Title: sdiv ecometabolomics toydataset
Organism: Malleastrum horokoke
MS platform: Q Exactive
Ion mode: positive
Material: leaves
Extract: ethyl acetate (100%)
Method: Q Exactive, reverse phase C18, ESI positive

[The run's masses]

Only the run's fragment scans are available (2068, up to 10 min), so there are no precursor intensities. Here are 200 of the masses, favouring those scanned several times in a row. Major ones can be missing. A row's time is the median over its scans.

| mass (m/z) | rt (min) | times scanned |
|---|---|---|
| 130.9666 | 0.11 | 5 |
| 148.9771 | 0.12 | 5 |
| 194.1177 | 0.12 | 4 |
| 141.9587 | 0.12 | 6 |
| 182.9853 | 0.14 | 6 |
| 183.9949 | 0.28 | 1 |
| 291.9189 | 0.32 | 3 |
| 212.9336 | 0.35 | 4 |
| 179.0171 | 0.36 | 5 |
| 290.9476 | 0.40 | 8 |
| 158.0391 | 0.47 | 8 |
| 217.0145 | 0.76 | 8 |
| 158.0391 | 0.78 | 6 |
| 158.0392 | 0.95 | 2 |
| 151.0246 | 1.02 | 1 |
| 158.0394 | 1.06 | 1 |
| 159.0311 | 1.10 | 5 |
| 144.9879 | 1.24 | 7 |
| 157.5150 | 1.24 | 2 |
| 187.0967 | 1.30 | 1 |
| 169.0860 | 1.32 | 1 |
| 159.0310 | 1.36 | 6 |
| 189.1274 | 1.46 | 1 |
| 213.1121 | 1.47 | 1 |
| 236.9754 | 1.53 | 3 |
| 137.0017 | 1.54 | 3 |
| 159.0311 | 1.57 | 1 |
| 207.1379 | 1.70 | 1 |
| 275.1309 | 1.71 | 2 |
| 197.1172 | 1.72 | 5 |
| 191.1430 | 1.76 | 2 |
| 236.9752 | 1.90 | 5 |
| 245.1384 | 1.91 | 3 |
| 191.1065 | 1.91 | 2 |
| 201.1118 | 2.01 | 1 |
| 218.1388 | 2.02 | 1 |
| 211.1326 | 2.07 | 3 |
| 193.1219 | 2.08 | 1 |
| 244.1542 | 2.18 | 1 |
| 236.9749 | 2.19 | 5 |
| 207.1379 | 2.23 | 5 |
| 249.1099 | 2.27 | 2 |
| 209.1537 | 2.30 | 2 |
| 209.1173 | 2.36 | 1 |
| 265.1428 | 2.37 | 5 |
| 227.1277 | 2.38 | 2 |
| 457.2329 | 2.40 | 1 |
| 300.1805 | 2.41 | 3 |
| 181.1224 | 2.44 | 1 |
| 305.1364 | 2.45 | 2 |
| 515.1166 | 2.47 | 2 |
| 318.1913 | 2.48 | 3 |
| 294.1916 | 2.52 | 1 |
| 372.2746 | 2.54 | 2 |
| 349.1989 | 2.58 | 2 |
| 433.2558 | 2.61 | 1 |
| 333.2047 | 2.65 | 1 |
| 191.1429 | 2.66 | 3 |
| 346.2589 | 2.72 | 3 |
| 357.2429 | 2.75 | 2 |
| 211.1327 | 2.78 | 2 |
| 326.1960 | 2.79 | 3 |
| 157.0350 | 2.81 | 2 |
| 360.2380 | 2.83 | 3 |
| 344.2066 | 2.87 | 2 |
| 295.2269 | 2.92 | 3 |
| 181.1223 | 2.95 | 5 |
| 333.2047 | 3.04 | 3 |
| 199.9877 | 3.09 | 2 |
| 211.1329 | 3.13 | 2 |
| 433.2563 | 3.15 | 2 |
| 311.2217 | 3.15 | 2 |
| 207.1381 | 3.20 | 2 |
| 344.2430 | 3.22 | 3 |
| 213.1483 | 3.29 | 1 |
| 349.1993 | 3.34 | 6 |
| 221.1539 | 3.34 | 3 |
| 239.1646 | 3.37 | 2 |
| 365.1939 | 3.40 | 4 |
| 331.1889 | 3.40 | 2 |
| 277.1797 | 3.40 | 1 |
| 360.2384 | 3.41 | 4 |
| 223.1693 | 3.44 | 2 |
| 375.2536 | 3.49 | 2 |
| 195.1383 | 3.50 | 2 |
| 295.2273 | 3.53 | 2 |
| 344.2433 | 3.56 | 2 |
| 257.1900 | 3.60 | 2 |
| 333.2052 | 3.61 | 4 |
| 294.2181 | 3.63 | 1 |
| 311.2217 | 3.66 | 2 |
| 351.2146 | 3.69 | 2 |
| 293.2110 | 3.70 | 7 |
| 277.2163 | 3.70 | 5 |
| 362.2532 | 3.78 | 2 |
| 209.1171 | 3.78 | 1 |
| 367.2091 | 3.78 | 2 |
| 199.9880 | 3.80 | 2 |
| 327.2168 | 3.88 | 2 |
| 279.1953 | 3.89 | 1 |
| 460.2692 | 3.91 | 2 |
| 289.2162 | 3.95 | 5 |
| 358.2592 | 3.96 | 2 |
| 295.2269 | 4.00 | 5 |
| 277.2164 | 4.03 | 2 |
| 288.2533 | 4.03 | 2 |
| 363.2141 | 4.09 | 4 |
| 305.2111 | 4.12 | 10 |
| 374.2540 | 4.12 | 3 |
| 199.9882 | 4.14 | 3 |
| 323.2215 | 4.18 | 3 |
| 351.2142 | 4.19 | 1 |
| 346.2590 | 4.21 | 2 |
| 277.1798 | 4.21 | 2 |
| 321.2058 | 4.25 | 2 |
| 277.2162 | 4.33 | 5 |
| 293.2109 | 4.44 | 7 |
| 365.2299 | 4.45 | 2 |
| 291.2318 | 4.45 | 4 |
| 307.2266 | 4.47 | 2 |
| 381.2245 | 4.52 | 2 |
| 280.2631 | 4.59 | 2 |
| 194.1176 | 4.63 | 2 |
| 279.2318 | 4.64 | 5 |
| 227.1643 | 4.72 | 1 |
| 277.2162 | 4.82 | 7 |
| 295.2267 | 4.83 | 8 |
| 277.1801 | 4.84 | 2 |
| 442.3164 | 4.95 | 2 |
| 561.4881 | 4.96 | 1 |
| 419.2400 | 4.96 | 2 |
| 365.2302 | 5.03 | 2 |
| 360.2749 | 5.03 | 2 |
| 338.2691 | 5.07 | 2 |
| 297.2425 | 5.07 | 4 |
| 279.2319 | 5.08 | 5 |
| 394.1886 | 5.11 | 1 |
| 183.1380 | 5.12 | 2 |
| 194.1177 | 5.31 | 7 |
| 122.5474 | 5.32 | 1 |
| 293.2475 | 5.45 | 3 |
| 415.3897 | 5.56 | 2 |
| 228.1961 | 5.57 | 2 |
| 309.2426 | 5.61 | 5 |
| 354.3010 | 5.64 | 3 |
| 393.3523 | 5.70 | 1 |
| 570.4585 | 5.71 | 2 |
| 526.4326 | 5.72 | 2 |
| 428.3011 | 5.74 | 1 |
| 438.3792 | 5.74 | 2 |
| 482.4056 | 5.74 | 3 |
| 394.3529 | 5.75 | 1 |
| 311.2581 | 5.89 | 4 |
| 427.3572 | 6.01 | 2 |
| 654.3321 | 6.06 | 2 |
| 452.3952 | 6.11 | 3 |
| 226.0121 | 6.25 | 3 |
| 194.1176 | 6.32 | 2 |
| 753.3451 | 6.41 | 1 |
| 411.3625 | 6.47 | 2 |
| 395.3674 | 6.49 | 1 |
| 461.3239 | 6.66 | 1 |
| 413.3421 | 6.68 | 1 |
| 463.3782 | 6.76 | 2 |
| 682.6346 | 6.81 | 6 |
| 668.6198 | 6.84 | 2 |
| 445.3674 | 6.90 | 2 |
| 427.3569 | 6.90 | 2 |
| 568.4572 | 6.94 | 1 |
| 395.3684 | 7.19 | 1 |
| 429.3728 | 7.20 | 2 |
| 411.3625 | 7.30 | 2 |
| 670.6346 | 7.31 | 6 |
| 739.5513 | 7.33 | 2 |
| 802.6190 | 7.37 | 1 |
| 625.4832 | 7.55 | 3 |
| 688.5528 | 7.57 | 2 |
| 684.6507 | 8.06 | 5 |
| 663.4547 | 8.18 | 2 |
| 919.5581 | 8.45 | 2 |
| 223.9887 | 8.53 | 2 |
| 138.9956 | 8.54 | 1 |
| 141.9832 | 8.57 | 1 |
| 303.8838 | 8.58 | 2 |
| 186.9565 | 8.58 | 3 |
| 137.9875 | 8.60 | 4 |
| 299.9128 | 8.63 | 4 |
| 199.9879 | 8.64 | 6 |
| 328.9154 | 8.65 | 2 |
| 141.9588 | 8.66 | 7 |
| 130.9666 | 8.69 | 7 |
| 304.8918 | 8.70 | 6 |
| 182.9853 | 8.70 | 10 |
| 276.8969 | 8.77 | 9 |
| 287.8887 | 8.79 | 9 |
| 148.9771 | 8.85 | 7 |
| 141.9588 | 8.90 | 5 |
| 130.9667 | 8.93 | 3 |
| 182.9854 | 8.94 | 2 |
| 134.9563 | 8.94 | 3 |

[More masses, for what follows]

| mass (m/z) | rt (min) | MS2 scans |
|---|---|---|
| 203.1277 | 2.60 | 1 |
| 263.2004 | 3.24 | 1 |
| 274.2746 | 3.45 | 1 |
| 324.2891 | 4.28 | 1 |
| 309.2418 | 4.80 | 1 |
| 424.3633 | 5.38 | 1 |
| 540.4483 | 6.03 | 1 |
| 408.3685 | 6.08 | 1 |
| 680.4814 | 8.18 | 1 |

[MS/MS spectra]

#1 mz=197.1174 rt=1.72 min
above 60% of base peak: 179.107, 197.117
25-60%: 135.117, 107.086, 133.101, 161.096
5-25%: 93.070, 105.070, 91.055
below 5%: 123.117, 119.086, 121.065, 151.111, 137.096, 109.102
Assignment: Loliolide, C11H16O3, [M+H]+, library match (level 2). SMILES O=C1C=C2C(C)(C)CC(O)CC2(C)O1. Belongs to Organoheterocyclic compounds / Benzofurans.
Annotated peaks: 91.055 C7H7+; 93.070 C7H9+; 105.070 C8H9+; 107.086 C8H11+; 109.102 C8H13+; 119.086 C9H11+; 121.065 C8H9O+; 123.117 C9H15+; 133.101 C10H13+; 135.117 C10H15+; 137.096 C9H13O+; 161.096 C11H13O+; 179.107 C11H15O2+; 197.117 C11H17O3+ precursor

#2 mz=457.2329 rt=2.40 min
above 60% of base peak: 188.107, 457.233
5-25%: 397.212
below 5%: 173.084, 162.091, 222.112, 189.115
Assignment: C25H32N2O6, seen as [M+H]+. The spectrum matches Vindoline, CCC12C=CCN3CCC4(c5ccc(OC)cc5N(C)C4C(O)(C(=O)OC)C1OC(C)=O)C32 (MSI level 2). Belongs to Plumeran-type alkaloids.
Annotated peaks: 162.091 C10H12NO+; 188.107 C12H14NO+; 397.212 C23H29N2O4+; 457.233 C25H33N2O6+ precursor

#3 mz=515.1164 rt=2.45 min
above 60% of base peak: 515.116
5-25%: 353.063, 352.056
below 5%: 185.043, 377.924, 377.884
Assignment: [M+Na]+ of C23H24O12; a weak lead is Flavoyadorinin A, COc1cc(O)c2c(=O)c(OC3OC(CO)C(O)C(O)C3O)c(-c3ccc(O)c(OC)c3)oc2c1 or something close to it. Likely class: Flavonoids.
Annotated peaks: 185.043 C6H10NaO5+; 352.056 C17H13NaO7+•; 353.063 C17H14NaO7+; 515.116 C23H24NaO12+ precursor

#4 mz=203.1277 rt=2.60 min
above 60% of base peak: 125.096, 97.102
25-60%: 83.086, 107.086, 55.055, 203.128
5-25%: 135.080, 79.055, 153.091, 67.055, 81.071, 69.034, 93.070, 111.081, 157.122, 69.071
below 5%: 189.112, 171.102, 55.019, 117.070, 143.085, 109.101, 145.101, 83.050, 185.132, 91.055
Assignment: Tentatively COC(=O)CCCCCCCC(=O)O (C10H18O4, [M+H]+).
Ranked candidates for C10H18O4 [M+H]+: COC(=O)CCCCCCCC(=O)O: 66%; Sebacic acid, O=C(O)CCCCCCCCC(=O)O: 9%; something else: 25%
Annotated peaks: 55.055 C4H7+; 67.055 C5H7+; 69.034 C4H5O+; 69.071 C5H9+; 79.055 C6H7+; 81.071 C6H9+; 83.086 C6H11+; 93.070 C7H9+; 97.102 C7H13+; 107.086 C8H11+; 111.081 C7H11O+; 125.096 C8H13O+; 135.080 C9H11O+; 153.091 C9H13O2+; 157.122 C9H17O2+; 203.128 C10H19O4+ precursor

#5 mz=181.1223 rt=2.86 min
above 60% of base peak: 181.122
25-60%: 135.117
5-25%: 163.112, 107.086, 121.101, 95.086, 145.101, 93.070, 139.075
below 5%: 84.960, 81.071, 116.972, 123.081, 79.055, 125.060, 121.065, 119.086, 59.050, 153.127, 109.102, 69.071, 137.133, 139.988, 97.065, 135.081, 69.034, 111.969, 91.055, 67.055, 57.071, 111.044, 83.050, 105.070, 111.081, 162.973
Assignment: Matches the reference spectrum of Dihydroactinidiolide. Formula C11H16O2, ion [M+H]+, structure CC1(C)CCCC2(C)OC(=O)C=C12. Class: Organoheterocyclic compounds / Benzofurans.
Annotated peaks: 57.071 C4H9+; 59.050 C3H7O+; 67.055 C5H7+; 69.034 C4H5O+; 69.071 C5H9+; 79.055 C6H7+; 81.071 C6H9+; 91.055 C7H7+; 93.070 C7H9+; 95.086 C7H11+; 97.065 C6H9O+; 105.070 C8H9+; 107.086 C8H11+; 109.102 C8H13+; 111.044 C6H7O2+; 119.086 C9H11+; 121.065 C8H9O+; 121.101 C9H13+; 123.081 C8H11O+; 125.060 C7H9O2+; 135.117 C10H15+; 137.133 C10H17+; 139.075 C8H11O2+; 145.101 C11H13+; 153.127 C10H17O+; 163.112 C11H15O+; 181.122 C11H17O2+ precursor

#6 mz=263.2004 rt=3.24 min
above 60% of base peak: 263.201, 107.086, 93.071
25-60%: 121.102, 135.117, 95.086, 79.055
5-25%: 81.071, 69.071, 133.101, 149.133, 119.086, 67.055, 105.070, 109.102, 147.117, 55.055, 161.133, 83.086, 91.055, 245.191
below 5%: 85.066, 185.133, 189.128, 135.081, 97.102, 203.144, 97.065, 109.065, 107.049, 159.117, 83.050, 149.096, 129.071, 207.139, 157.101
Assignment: A weak lead: FA 17:3;O, C17H28O3, [M+H-H2O]+.
Annotated peaks: 55.055 C4H7+; 67.055 C5H7+; 69.071 C5H9+; 79.055 C6H7+; 81.071 C6H9+; 83.050 C5H7O+; 83.086 C6H11+; 85.066 C5H9O+; 91.055 C7H7+; 93.071 C7H9+; 95.086 C7H11+; 97.065 C6H9O+; 97.102 C7H13+; 105.070 C8H9+; 107.049 C7H7O+; 107.086 C8H11+; 109.065 C7H9O+; 109.102 C8H13+; 119.086 C9H11+; 121.102 C9H13+; 133.101 C10H13+; 135.081 C9H11O+; 135.117 C10H15+; 147.117 C11H15+; 149.096 C10H13O+; 149.133 C11H17+; 159.117 C12H15+; 161.133 C12H17+; 185.133 C14H17+; 189.128 C13H17O+; 203.144 C14H19O+; 207.139 C13H19O2+; 245.191 C17H25O+; 263.201 C17H27O2+ precursor

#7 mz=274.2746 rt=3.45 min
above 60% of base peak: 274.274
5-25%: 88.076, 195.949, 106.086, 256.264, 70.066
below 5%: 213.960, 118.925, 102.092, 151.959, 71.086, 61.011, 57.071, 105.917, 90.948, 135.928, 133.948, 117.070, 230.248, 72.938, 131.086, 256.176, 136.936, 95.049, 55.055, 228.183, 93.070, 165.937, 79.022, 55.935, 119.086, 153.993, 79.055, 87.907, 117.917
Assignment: [M+H]+ of C16H35NO2; a weak lead is Lauryldiethanolamine, CCCCCCCCCCCCN(CCO)CCO or something close to it.
Annotated peaks: 55.055 C4H7+; 57.071 C4H9+; 70.066 C4H8N+; 71.086 C5H11+; 88.076 C4H10NO+; 102.092 C5H12NO+; 106.086 C4H12NO2+; 230.248 C14H32NO+; 256.264 C16H34NO+; 274.274 C16H36NO2+ precursor

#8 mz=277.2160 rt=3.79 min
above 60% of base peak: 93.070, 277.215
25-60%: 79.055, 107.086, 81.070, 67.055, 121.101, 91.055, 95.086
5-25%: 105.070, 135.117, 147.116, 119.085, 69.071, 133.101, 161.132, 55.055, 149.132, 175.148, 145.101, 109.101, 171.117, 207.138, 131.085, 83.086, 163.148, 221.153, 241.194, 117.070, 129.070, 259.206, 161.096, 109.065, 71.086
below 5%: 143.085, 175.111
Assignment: C18H30O3, seen as [M+H-H2O]+: FA 18:3;O. Class: fatty acid.
Annotated peaks: 55.055 C4H7+; 67.055 C5H7+; 69.071 C5H9+; 79.055 C6H7+; 81.070 C6H9+; 83.086 C6H11+; 91.055 C7H7+; 93.070 C7H9+; 95.086 C7H11+; 105.070 C8H9+; 107.086 C8H11+; 109.065 C7H9O+; 109.101 C8H13+; 117.070 C9H9+; 119.085 C9H11+; 121.101 C9H13+; 129.070 C10H9+; 133.101 C10H13+; 135.117 C10H15+; 145.101 C11H13+; 149.132 C11H17+; 161.132 C12H17+; 163.148 C12H19+; 259.206 C18H27O+; 277.215 C18H29O2+ precursor

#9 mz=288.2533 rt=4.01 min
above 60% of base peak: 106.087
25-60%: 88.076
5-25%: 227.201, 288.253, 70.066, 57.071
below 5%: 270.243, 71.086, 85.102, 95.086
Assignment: C16H33NO3, seen as [M+H]+. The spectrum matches Lauryl diethanolamide, CCCCCCCCCCCC(=O)N(CCO)CCO (MSI level 2). Chain, branch and double-bond positions are not determined. Belongs to Lipids and lipid-like molecules / Fatty Acyls.
Annotated peaks: 57.071 C4H9+; 70.066 C4H8N+; 71.086 C5H11+; 85.102 C6H13+; 88.076 C4H10NO+; 95.086 C7H11+; 106.087 C4H12NO2+; 227.201 C14H27O2+; 270.243 C16H32NO2+; 288.253 C16H34NO3+ precursor

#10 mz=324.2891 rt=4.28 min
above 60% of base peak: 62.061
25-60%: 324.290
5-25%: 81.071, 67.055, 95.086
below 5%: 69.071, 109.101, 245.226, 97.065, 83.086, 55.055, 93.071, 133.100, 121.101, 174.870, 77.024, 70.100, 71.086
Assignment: [M+H]+ of NAE 18:2, C20H37NO2.
Annotated peaks: 62.061 C2H8NO+; 67.055 C5H7+; 69.071 C5H9+; 81.071 C6H9+; 95.086 C7H11+; 324.290 C20H38NO2+ precursor

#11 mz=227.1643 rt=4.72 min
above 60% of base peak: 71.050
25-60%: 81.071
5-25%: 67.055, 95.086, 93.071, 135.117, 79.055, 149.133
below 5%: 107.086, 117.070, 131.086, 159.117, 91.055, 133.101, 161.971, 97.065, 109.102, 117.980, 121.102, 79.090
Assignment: A weak lead: FA 12:2;O methyl ester, C13H22O3, [M+H]+.
Annotated peaks: 67.055 C5H7+; 71.050 C4H7O+; 79.055 C6H7+; 81.071 C6H9+; 93.071 C7H9+; 95.086 C7H11+; 107.086 C8H11+; 117.070 C9H9+; 131.086 C10H11+; 135.117 C10H15+; 149.133 C11H17+

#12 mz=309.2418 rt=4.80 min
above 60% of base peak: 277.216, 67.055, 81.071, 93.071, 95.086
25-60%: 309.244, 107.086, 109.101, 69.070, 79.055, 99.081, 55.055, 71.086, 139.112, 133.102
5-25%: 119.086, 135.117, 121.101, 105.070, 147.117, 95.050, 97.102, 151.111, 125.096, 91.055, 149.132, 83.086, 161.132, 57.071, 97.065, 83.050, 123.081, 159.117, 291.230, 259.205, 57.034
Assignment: A weak lead: FA 18:3;O methyl ester, C19H32O3, [M+H]+.
Annotated peaks: 55.055 C4H7+; 57.034 C3H5O+; 57.071 C4H9+; 67.055 C5H7+; 69.070 C5H9+; 71.086 C5H11+; 79.055 C6H7+; 81.071 C6H9+; 83.050 C5H7O+; 83.086 C6H11+; 91.055 C7H7+; 93.071 C7H9+; 95.050 C6H7O+; 95.086 C7H11+; 97.065 C6H9O+; 97.102 C7H13+; 99.081 C6H11O+; 105.070 C8H9+; 107.086 C8H11+; 109.101 C8H13+; 119.086 C9H11+; 121.101 C9H13+; 123.081 C8H11O+; 125.096 C8H13O+; 133.102 C10H13+; 135.117 C10H15+; 139.112 C9H15O+; 147.117 C11H15+; 149.132 C11H17+; 151.111 C10H15O+; 159.117 C12H15+; 259.205 C18H27O+; 277.216 C18H29O2+; 309.244 C19H33O3+ precursor

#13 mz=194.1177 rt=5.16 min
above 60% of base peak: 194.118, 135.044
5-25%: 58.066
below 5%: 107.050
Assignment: C11H16NO2+; most likely C11H16NO2 as [M]+. No structure assigned.
Ranked candidates for C11H16NO2 [M]+: (4-carboxyphenyl)methyl-trimethylazanium, C[N+](C)(C)Cc1ccc(C(=O)O)cc1: 57%; (3-carboxyphenyl)methyl-trimethylazanium, C[N+](C)(C)Cc1cccc(C(=O)O)c1: 6%; something else: 37%
Annotated peaks: 58.066 C3H8N+; 135.044 C8H7O2+; 194.118 C11H16NO2+ precursor

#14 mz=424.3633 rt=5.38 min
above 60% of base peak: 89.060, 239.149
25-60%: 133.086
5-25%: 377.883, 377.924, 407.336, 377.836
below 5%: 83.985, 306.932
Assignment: [M+NH4]+ of C22H46O6; probably Laureth-5, CCCCCCCCCCCCOCCOCCOCCOCCOCCO or a near isomer. Likely class: Organooxygen compounds.
Ranked candidates for C22H46O6 [M+NH4]+: Laureth-5, CCCCCCCCCCCCOCCOCCOCCOCCOCCO: 24%; CCCCCCCCCCC(C)OCCOCCOCCOCCOCCO: 17%; CCCCCCCCCC(CC)OCCOCCOCCOCCOCCO: 9%; CCCCCCCC(CCCC)OCCOCCOCCOCCOCCO: 4%; something else: 46%
Annotated peaks: 239.149 C10H23O6+; 407.336 C22H47O6+

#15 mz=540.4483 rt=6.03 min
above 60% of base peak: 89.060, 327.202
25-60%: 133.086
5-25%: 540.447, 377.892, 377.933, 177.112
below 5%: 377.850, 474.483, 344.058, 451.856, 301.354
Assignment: [M+NH4]+ of C28H58O8; a weak lead is CCCCCCCCCCCCCCOCCOCCOCCOCCOCCOCCOCCO or something close to it. Likely class: Organooxygen compounds.
Annotated peaks: 327.202 C14H31O8+; 540.447 C28H62NO8+ precursor

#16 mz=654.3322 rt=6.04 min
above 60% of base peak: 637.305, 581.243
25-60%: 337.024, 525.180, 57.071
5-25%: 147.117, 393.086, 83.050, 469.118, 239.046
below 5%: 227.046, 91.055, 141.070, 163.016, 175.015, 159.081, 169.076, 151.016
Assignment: Tentatively CC(C)(C)c1ccc(OP2(=O)OCC3(CO2)COP(=O)(Oc2ccc(C(C)(C)C)cc2C(C)(C)C)OC3)c(C(C)(C)C)c1 (C33H50O8P2, [M+NH4]+). Likely class: Organic phosphoric acids and derivatives.
Ranked candidates for C33H50O8P2 [M+NH4]+: CC(C)(C)c1ccc(OP2(=O)OCC3(CO2)COP(=O)(Oc2ccc(C(C)(C)C)cc2C(C)(C)C)OC3)c(C(C)(C)C)c1: 65%; something else: 35%
Annotated peaks: 57.071 C4H9+; 83.050 C5H7O+; 147.117 C11H15+; 227.046 C10H12O4P+; 239.046 C11H12O4P+; 337.024 C11H15O8P2+; 393.086 C15H23O8P2+; 469.118 C21H27O8P2+; 525.180 C25H35O8P2+; 581.243 C29H43O8P2+; 637.305 C33H51O8P2+

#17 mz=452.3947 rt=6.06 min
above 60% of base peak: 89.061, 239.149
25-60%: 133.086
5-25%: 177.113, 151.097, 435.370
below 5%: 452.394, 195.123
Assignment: [M+NH4]+ of C24H50O6; probably CCCCCCCCCCCCCCOCCOCCOCCOCCOCCO or a near isomer. Likely class: Organooxygen compounds.
Annotated peaks: 151.097 C6H15O4+; 239.149 C10H23O6+; 435.370 C24H51O6+; 452.394 C24H54NO6+ precursor

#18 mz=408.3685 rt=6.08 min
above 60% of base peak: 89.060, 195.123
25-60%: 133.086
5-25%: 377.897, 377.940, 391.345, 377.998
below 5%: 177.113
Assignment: [M+NH4]+ of C22H46O5; a weak lead is 2-[2-[2-(2-tetradecoxyethoxy)ethoxy]ethoxy]ethanol, CCCCCCCCCCCCCCOCCOCCOCCOCCO or something close to it. Likely class: Organooxygen compounds.
Annotated peaks: 195.123 C8H19O5+; 391.345 C22H47O5+

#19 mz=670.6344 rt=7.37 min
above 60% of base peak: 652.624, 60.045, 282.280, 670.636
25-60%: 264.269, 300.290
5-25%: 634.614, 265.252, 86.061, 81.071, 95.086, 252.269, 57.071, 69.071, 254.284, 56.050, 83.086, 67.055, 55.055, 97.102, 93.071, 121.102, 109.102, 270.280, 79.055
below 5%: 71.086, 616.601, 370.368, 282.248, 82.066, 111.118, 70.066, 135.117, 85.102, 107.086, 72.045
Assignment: C41H84NO5+; most likely C41H83NO5 as [M+H]+. No structure assigned. Likely class: Sphingolipids.
Annotated peaks: 55.055 C4H7+; 56.050 C3H6N+; 57.071 C4H9+; 60.045 C2H6NO+; 67.055 C5H7+; 69.071 C5H9+; 79.055 C6H7+; 81.071 C6H9+; 83.086 C6H11+; 86.061 C4H8NO+; 93.071 C7H9+; 95.086 C7H11+; 97.102 C7H13+; 109.102 C8H13+; 121.102 C9H13+; 252.269 C17H34N+; 264.269 C18H34N+; 265.252 C18H33O+; 270.280 C17H36NO+; 282.280 C18H36NO+; 300.290 C18H38NO2+; 634.614 C41H80NO3+; 652.624 C41H82NO4+; 670.636 C41H84NO5+ precursor

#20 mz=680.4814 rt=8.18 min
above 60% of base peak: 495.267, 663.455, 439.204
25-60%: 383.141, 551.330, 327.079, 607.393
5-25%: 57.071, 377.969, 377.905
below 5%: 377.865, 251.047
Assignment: [M+NH4]+ of C42H63O4P, probably Tris(2,4-di-tert-butylphenyl)phosphate, CC(C)(C)c1ccc(OP(=O)(Oc2ccc(C(C)(C)C)cc2C(C)(C)C)Oc2ccc(C(C)(C)C)cc2C(C)(C)C)c(C(C)(C)C)c1. Likely class: Organic phosphoric acids and derivatives.
Ranked candidates for C42H63O4P [M+NH4]+: Tris(2,4-di-tert-butylphenyl)phosphate, CC(C)(C)c1ccc(OP(=O)(Oc2ccc(C(C)(C)C)cc2C(C)(C)C)Oc2ccc(C(C)(C)C)cc2C(C)(C)C)c(C(C)(C)C)c1: 83%; something else: 17%
Annotated peaks: 57.071 C4H9+; 327.079 C18H16O4P+; 383.141 C22H24O4P+; 439.204 C26H32O4P+; 495.267 C30H40O4P+; 551.330 C34H48O4P+; 607.393 C38H56O4P+; 663.455 C42H64O4P+

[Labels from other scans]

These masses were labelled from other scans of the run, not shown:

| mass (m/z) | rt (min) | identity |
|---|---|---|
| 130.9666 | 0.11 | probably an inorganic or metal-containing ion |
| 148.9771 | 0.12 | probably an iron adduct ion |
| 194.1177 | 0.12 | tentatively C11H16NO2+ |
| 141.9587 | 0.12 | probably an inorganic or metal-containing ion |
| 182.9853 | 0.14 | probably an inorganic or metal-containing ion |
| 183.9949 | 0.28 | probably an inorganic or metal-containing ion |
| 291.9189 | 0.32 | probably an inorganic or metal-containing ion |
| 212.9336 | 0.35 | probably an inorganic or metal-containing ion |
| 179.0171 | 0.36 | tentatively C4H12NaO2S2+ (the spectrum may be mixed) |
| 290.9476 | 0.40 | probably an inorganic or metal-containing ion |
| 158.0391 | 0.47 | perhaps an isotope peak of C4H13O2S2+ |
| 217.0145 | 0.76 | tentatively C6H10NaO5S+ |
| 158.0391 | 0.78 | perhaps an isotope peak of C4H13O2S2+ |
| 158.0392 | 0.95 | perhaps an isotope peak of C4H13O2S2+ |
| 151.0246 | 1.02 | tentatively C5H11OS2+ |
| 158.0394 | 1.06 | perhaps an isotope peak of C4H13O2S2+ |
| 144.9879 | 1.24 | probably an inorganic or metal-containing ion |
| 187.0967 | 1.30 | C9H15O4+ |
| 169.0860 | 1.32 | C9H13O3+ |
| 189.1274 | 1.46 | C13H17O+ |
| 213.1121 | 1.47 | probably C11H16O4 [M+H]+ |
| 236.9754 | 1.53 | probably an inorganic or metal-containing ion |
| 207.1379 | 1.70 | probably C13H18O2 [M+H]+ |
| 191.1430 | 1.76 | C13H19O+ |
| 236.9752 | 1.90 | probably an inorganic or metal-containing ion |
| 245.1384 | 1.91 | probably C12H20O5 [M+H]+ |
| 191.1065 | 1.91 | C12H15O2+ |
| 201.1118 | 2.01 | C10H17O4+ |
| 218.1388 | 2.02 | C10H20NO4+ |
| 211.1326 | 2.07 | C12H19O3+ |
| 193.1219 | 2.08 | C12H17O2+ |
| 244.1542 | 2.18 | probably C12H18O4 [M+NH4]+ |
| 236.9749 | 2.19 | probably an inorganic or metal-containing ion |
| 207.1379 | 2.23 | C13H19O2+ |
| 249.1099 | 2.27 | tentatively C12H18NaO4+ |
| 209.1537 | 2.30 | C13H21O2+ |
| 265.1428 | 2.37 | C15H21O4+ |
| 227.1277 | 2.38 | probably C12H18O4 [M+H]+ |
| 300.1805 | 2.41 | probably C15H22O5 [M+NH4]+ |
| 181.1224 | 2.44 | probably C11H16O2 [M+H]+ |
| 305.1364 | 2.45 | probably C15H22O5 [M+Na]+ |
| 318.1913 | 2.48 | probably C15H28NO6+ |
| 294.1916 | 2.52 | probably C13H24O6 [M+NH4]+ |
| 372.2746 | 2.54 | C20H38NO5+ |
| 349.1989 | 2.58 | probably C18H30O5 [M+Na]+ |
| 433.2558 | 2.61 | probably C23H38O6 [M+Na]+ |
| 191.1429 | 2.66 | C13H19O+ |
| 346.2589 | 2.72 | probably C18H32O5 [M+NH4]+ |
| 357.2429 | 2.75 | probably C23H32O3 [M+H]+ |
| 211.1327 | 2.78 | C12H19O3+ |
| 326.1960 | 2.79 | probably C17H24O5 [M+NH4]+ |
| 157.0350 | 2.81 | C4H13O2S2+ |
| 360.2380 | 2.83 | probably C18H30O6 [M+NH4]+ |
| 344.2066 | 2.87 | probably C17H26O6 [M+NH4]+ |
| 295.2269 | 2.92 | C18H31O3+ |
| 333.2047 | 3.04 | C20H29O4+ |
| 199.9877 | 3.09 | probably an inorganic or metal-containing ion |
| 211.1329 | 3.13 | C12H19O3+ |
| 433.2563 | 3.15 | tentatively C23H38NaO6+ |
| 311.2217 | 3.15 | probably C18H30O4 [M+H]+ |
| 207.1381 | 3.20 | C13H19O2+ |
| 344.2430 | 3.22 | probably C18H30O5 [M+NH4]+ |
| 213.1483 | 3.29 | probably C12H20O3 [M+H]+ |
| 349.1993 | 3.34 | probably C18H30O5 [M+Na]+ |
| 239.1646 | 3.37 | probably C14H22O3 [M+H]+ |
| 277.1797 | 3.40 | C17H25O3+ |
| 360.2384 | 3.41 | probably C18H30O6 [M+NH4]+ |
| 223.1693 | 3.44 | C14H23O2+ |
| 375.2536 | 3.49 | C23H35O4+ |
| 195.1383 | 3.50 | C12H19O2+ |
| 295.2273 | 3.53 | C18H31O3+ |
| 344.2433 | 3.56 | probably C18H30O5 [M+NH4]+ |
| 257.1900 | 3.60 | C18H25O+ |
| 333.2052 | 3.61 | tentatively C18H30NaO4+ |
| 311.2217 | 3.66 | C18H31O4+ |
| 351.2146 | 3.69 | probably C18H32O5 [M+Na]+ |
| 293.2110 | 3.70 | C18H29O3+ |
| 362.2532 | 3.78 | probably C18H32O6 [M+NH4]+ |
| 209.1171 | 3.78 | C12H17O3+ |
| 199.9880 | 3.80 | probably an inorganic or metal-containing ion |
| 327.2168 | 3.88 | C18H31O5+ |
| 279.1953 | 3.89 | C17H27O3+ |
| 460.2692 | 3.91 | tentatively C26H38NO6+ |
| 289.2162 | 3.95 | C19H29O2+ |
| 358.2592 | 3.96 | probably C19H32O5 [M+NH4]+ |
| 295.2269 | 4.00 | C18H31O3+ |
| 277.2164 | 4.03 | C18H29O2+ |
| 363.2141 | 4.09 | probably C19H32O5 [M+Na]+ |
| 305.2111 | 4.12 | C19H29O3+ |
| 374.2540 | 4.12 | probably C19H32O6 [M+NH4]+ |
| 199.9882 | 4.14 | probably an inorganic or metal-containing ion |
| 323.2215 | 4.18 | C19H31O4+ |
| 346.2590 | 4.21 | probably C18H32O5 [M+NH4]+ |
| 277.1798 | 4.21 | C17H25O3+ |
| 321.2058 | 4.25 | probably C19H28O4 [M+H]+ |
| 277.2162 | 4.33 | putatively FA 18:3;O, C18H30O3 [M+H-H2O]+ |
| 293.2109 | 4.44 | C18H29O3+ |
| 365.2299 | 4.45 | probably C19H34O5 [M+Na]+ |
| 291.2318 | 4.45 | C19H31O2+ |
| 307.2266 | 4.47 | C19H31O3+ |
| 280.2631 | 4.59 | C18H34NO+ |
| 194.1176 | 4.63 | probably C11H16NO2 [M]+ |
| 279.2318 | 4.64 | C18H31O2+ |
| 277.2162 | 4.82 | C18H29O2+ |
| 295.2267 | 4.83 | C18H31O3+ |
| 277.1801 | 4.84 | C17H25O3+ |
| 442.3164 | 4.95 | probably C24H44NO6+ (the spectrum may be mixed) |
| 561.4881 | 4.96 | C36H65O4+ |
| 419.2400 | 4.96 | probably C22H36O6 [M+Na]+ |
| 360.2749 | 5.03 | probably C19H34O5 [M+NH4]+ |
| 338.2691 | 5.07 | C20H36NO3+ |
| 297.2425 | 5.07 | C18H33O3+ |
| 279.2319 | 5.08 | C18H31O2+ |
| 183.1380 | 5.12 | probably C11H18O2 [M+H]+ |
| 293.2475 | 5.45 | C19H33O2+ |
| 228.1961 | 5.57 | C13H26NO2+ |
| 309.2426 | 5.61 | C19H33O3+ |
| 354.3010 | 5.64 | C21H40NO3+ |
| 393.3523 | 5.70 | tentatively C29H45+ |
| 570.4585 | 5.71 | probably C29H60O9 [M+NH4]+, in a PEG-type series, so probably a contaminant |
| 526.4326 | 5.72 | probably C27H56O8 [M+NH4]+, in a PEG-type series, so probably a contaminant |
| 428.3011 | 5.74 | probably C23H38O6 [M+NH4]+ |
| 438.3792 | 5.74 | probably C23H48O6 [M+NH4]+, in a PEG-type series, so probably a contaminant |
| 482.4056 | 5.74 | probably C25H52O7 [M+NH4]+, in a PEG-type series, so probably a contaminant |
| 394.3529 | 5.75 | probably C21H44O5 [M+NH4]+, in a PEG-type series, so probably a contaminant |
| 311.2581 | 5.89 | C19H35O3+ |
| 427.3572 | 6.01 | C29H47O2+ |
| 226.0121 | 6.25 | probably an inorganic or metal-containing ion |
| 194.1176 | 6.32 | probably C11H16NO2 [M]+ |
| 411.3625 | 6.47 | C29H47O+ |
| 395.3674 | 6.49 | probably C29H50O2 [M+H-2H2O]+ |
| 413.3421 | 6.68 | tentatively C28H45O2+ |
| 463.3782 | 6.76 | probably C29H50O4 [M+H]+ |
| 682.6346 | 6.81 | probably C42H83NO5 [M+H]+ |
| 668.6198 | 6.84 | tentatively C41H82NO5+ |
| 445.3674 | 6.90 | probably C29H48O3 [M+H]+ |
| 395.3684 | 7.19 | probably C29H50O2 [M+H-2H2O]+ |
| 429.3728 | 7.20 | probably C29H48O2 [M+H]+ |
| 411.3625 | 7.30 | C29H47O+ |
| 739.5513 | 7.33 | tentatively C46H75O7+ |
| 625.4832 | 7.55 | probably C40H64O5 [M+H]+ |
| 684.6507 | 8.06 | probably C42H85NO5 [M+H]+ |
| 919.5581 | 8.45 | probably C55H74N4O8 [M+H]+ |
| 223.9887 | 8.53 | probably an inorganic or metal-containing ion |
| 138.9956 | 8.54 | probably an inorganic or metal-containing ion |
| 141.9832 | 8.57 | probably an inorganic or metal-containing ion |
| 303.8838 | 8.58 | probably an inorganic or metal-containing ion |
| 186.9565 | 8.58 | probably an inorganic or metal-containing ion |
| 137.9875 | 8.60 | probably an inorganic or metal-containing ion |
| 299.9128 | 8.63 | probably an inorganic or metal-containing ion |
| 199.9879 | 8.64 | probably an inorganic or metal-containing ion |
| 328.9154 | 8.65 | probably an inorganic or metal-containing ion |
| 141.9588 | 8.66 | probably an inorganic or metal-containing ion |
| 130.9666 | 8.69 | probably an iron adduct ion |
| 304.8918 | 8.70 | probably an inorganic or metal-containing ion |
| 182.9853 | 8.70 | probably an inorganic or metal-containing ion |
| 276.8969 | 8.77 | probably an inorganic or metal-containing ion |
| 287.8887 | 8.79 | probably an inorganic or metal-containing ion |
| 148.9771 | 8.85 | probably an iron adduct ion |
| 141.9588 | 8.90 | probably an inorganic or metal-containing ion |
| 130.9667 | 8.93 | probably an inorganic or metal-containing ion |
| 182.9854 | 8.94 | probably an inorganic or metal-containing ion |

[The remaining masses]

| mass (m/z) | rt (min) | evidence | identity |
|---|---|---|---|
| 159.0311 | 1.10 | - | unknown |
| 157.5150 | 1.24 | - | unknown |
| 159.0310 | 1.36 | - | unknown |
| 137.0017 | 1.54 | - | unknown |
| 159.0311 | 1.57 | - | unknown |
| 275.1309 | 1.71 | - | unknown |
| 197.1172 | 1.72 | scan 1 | putatively Loliolide, C11H16O3 [M+H]+ |
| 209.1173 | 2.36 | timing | probably [M+H-H2O]+ of the molecule that gives 227.1277 (C12H18O4) |
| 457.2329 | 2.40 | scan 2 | putatively Vindoline, C25H32N2O6 [M+H]+ |
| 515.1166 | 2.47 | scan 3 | tentatively Flavoyadorinin A or an isomer, C23H24O12 [M+Na]+ |
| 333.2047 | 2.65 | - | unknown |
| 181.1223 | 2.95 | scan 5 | putatively Dihydroactinidiolide, C11H16O2 [M+H]+ |
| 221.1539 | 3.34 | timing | probably [M+H-H2O]+ of the molecule that gives 239.1646 (C14H22O3) |
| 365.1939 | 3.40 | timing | probably [M+Na]+ of the molecule that gives 360.2384 (C18H30O6) |
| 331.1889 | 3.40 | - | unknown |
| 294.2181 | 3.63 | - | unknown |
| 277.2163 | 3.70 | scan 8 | putatively FA 18:3;O, C18H30O3 [M+H-H2O]+ |
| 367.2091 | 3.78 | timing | probably [M+Na]+ of the molecule that gives 362.2532 (C18H32O6) |
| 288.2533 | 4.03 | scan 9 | putatively Lauryl diethanolamide or an isomer, C16H33NO3 [M+H]+, usually a lab contaminant |
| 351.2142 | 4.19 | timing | probably [M+Na]+ of the molecule that gives 346.2590 (C18H32O5) |
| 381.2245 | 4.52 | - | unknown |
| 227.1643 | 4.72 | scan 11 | tentatively FA 12:2;O methyl ester, C13H22O3 [M+H]+ |
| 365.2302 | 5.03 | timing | probably [M+Na]+ of the molecule that gives 360.2749 (C19H34O5) |
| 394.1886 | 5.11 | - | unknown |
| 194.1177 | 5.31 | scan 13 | probably C11H16NO2 [M]+ |
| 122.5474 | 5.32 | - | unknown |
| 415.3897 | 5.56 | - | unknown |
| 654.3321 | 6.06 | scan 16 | tentatively CC(C)(C)c1ccc(OP2(=O)OCC3(CO2)COP(=O)(Oc2ccc(C(C)(C)C)cc2C(C)(C)C)OC3)c(C(C)(C)C)c1, C33H50O8P2 [M+NH4]+, usually a lab contaminant |
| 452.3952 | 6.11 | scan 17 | likely CCCCCCCCCCCCCCOCCOCCOCCOCCOCCO or an isomer, C24H50O6 [M+NH4]+, usually a lab contaminant |
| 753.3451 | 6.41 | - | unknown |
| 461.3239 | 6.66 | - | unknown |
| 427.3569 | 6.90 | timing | probably [M+H-H2O]+ of the molecule that gives 445.3674 (C29H48O3) |
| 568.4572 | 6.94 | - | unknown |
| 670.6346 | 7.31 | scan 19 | probably C41H83NO5 [M+H]+ |
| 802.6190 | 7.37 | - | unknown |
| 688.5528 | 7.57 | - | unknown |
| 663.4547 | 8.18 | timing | probably [M+H]+ of the molecule that gives 680.4814 (likely Tris(2,4-di-tert-butylphenyl)phosphate), usually a lab contaminant |
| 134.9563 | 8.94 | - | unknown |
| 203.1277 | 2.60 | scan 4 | tentatively COC(=O)CCCCCCCC(=O)O, C10H18O4 [M+H]+ |
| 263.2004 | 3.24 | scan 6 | tentatively FA 17:3;O, C17H28O3 [M+H-H2O]+ |
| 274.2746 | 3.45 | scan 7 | tentatively Lauryldiethanolamine or an isomer, C16H35NO2 [M+H]+, usually a lab contaminant |
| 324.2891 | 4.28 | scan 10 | NAE 18:2, C20H37NO2 [M+H]+ |
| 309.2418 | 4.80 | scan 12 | tentatively FA 18:3;O methyl ester, C19H32O3 [M+H]+ |
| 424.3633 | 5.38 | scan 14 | likely Laureth-5 or an isomer, C22H46O6 [M+NH4]+, usually a lab contaminant |
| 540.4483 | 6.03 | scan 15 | tentatively CCCCCCCCCCCCCCOCCOCCOCCOCCOCCOCCOCCO or an isomer, C28H58O8 [M+NH4]+, usually a lab contaminant |
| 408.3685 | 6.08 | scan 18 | tentatively 2-[2-[2-(2-tetradecoxyethoxy)ethoxy]ethoxy]ethanol or an isomer, C22H46O5 [M+NH4]+, usually a lab contaminant |
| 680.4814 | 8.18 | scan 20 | likely Tris(2,4-di-tert-butylphenyl)phosphate, C42H63O4P [M+NH4]+, usually a lab contaminant |

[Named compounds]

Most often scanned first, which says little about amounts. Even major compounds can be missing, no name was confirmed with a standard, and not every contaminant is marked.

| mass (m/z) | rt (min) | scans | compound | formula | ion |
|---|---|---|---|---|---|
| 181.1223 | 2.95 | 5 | putatively Dihydroactinidiolide | C11H16O2 | [M+H]+ |
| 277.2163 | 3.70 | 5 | putatively FA 18:3;O | C18H30O3 | [M+H-H2O]+ |
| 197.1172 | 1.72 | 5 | putatively Loliolide | C11H16O3 | [M+H]+ |
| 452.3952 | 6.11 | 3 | likely CCCCCCCCCCCCCCOCCOCCOCCOCCOCCO or an isomer, usually a lab contaminant | C24H50O6 | [M+NH4]+ |
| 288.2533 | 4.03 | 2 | putatively Lauryl diethanolamide or an isomer, usually a lab contaminant | C16H33NO3 | [M+H]+ |
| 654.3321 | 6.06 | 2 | tentatively CC(C)(C)c1ccc(OP2(=O)OCC3(CO2)COP(=O)(Oc2ccc(C(C)(C)C)cc2C(C)(C)C)OC3)c(C(C)(C)C)c1, usually a lab contaminant | C33H50O8P2 | [M+NH4]+ |
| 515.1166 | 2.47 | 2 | tentatively Flavoyadorinin A or an isomer | C23H24O12 | [M+Na]+ |
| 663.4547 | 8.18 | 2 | likely Tris(2,4-di-tert-butylphenyl)phosphate, usually a lab contaminant | C42H63O4P | probably [M+H]+ |
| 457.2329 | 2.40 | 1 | putatively Vindoline | C25H32N2O6 | [M+H]+ |
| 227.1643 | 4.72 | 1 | tentatively FA 12:2;O methyl ester | C13H22O3 | [M+H]+ |
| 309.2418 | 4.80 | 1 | tentatively FA 18:3;O methyl ester | C19H32O3 | [M+H]+ |
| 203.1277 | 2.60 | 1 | tentatively COC(=O)CCCCCCCC(=O)O | C10H18O4 | [M+H]+ |
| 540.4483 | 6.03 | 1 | tentatively CCCCCCCCCCCCCCOCCOCCOCCOCCOCCOCCOCCO or an isomer, usually a lab contaminant | C28H58O8 | [M+NH4]+ |
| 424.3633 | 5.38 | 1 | likely Laureth-5 or an isomer, usually a lab contaminant | C22H46O6 | [M+NH4]+ |
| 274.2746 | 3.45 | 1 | tentatively Lauryldiethanolamine or an isomer, usually a lab contaminant | C16H35NO2 | [M+H]+ |
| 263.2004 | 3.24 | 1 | tentatively FA 17:3;O | C17H28O3 | [M+H-H2O]+ |
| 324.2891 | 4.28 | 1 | NAE 18:2 | C20H37NO2 | [M+H]+ |
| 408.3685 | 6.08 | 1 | tentatively 2-[2-[2-(2-tetradecoxyethoxy)ethoxy]ethoxy]ethanol or an isomer, usually a lab contaminant | C22H46O5 | [M+NH4]+ |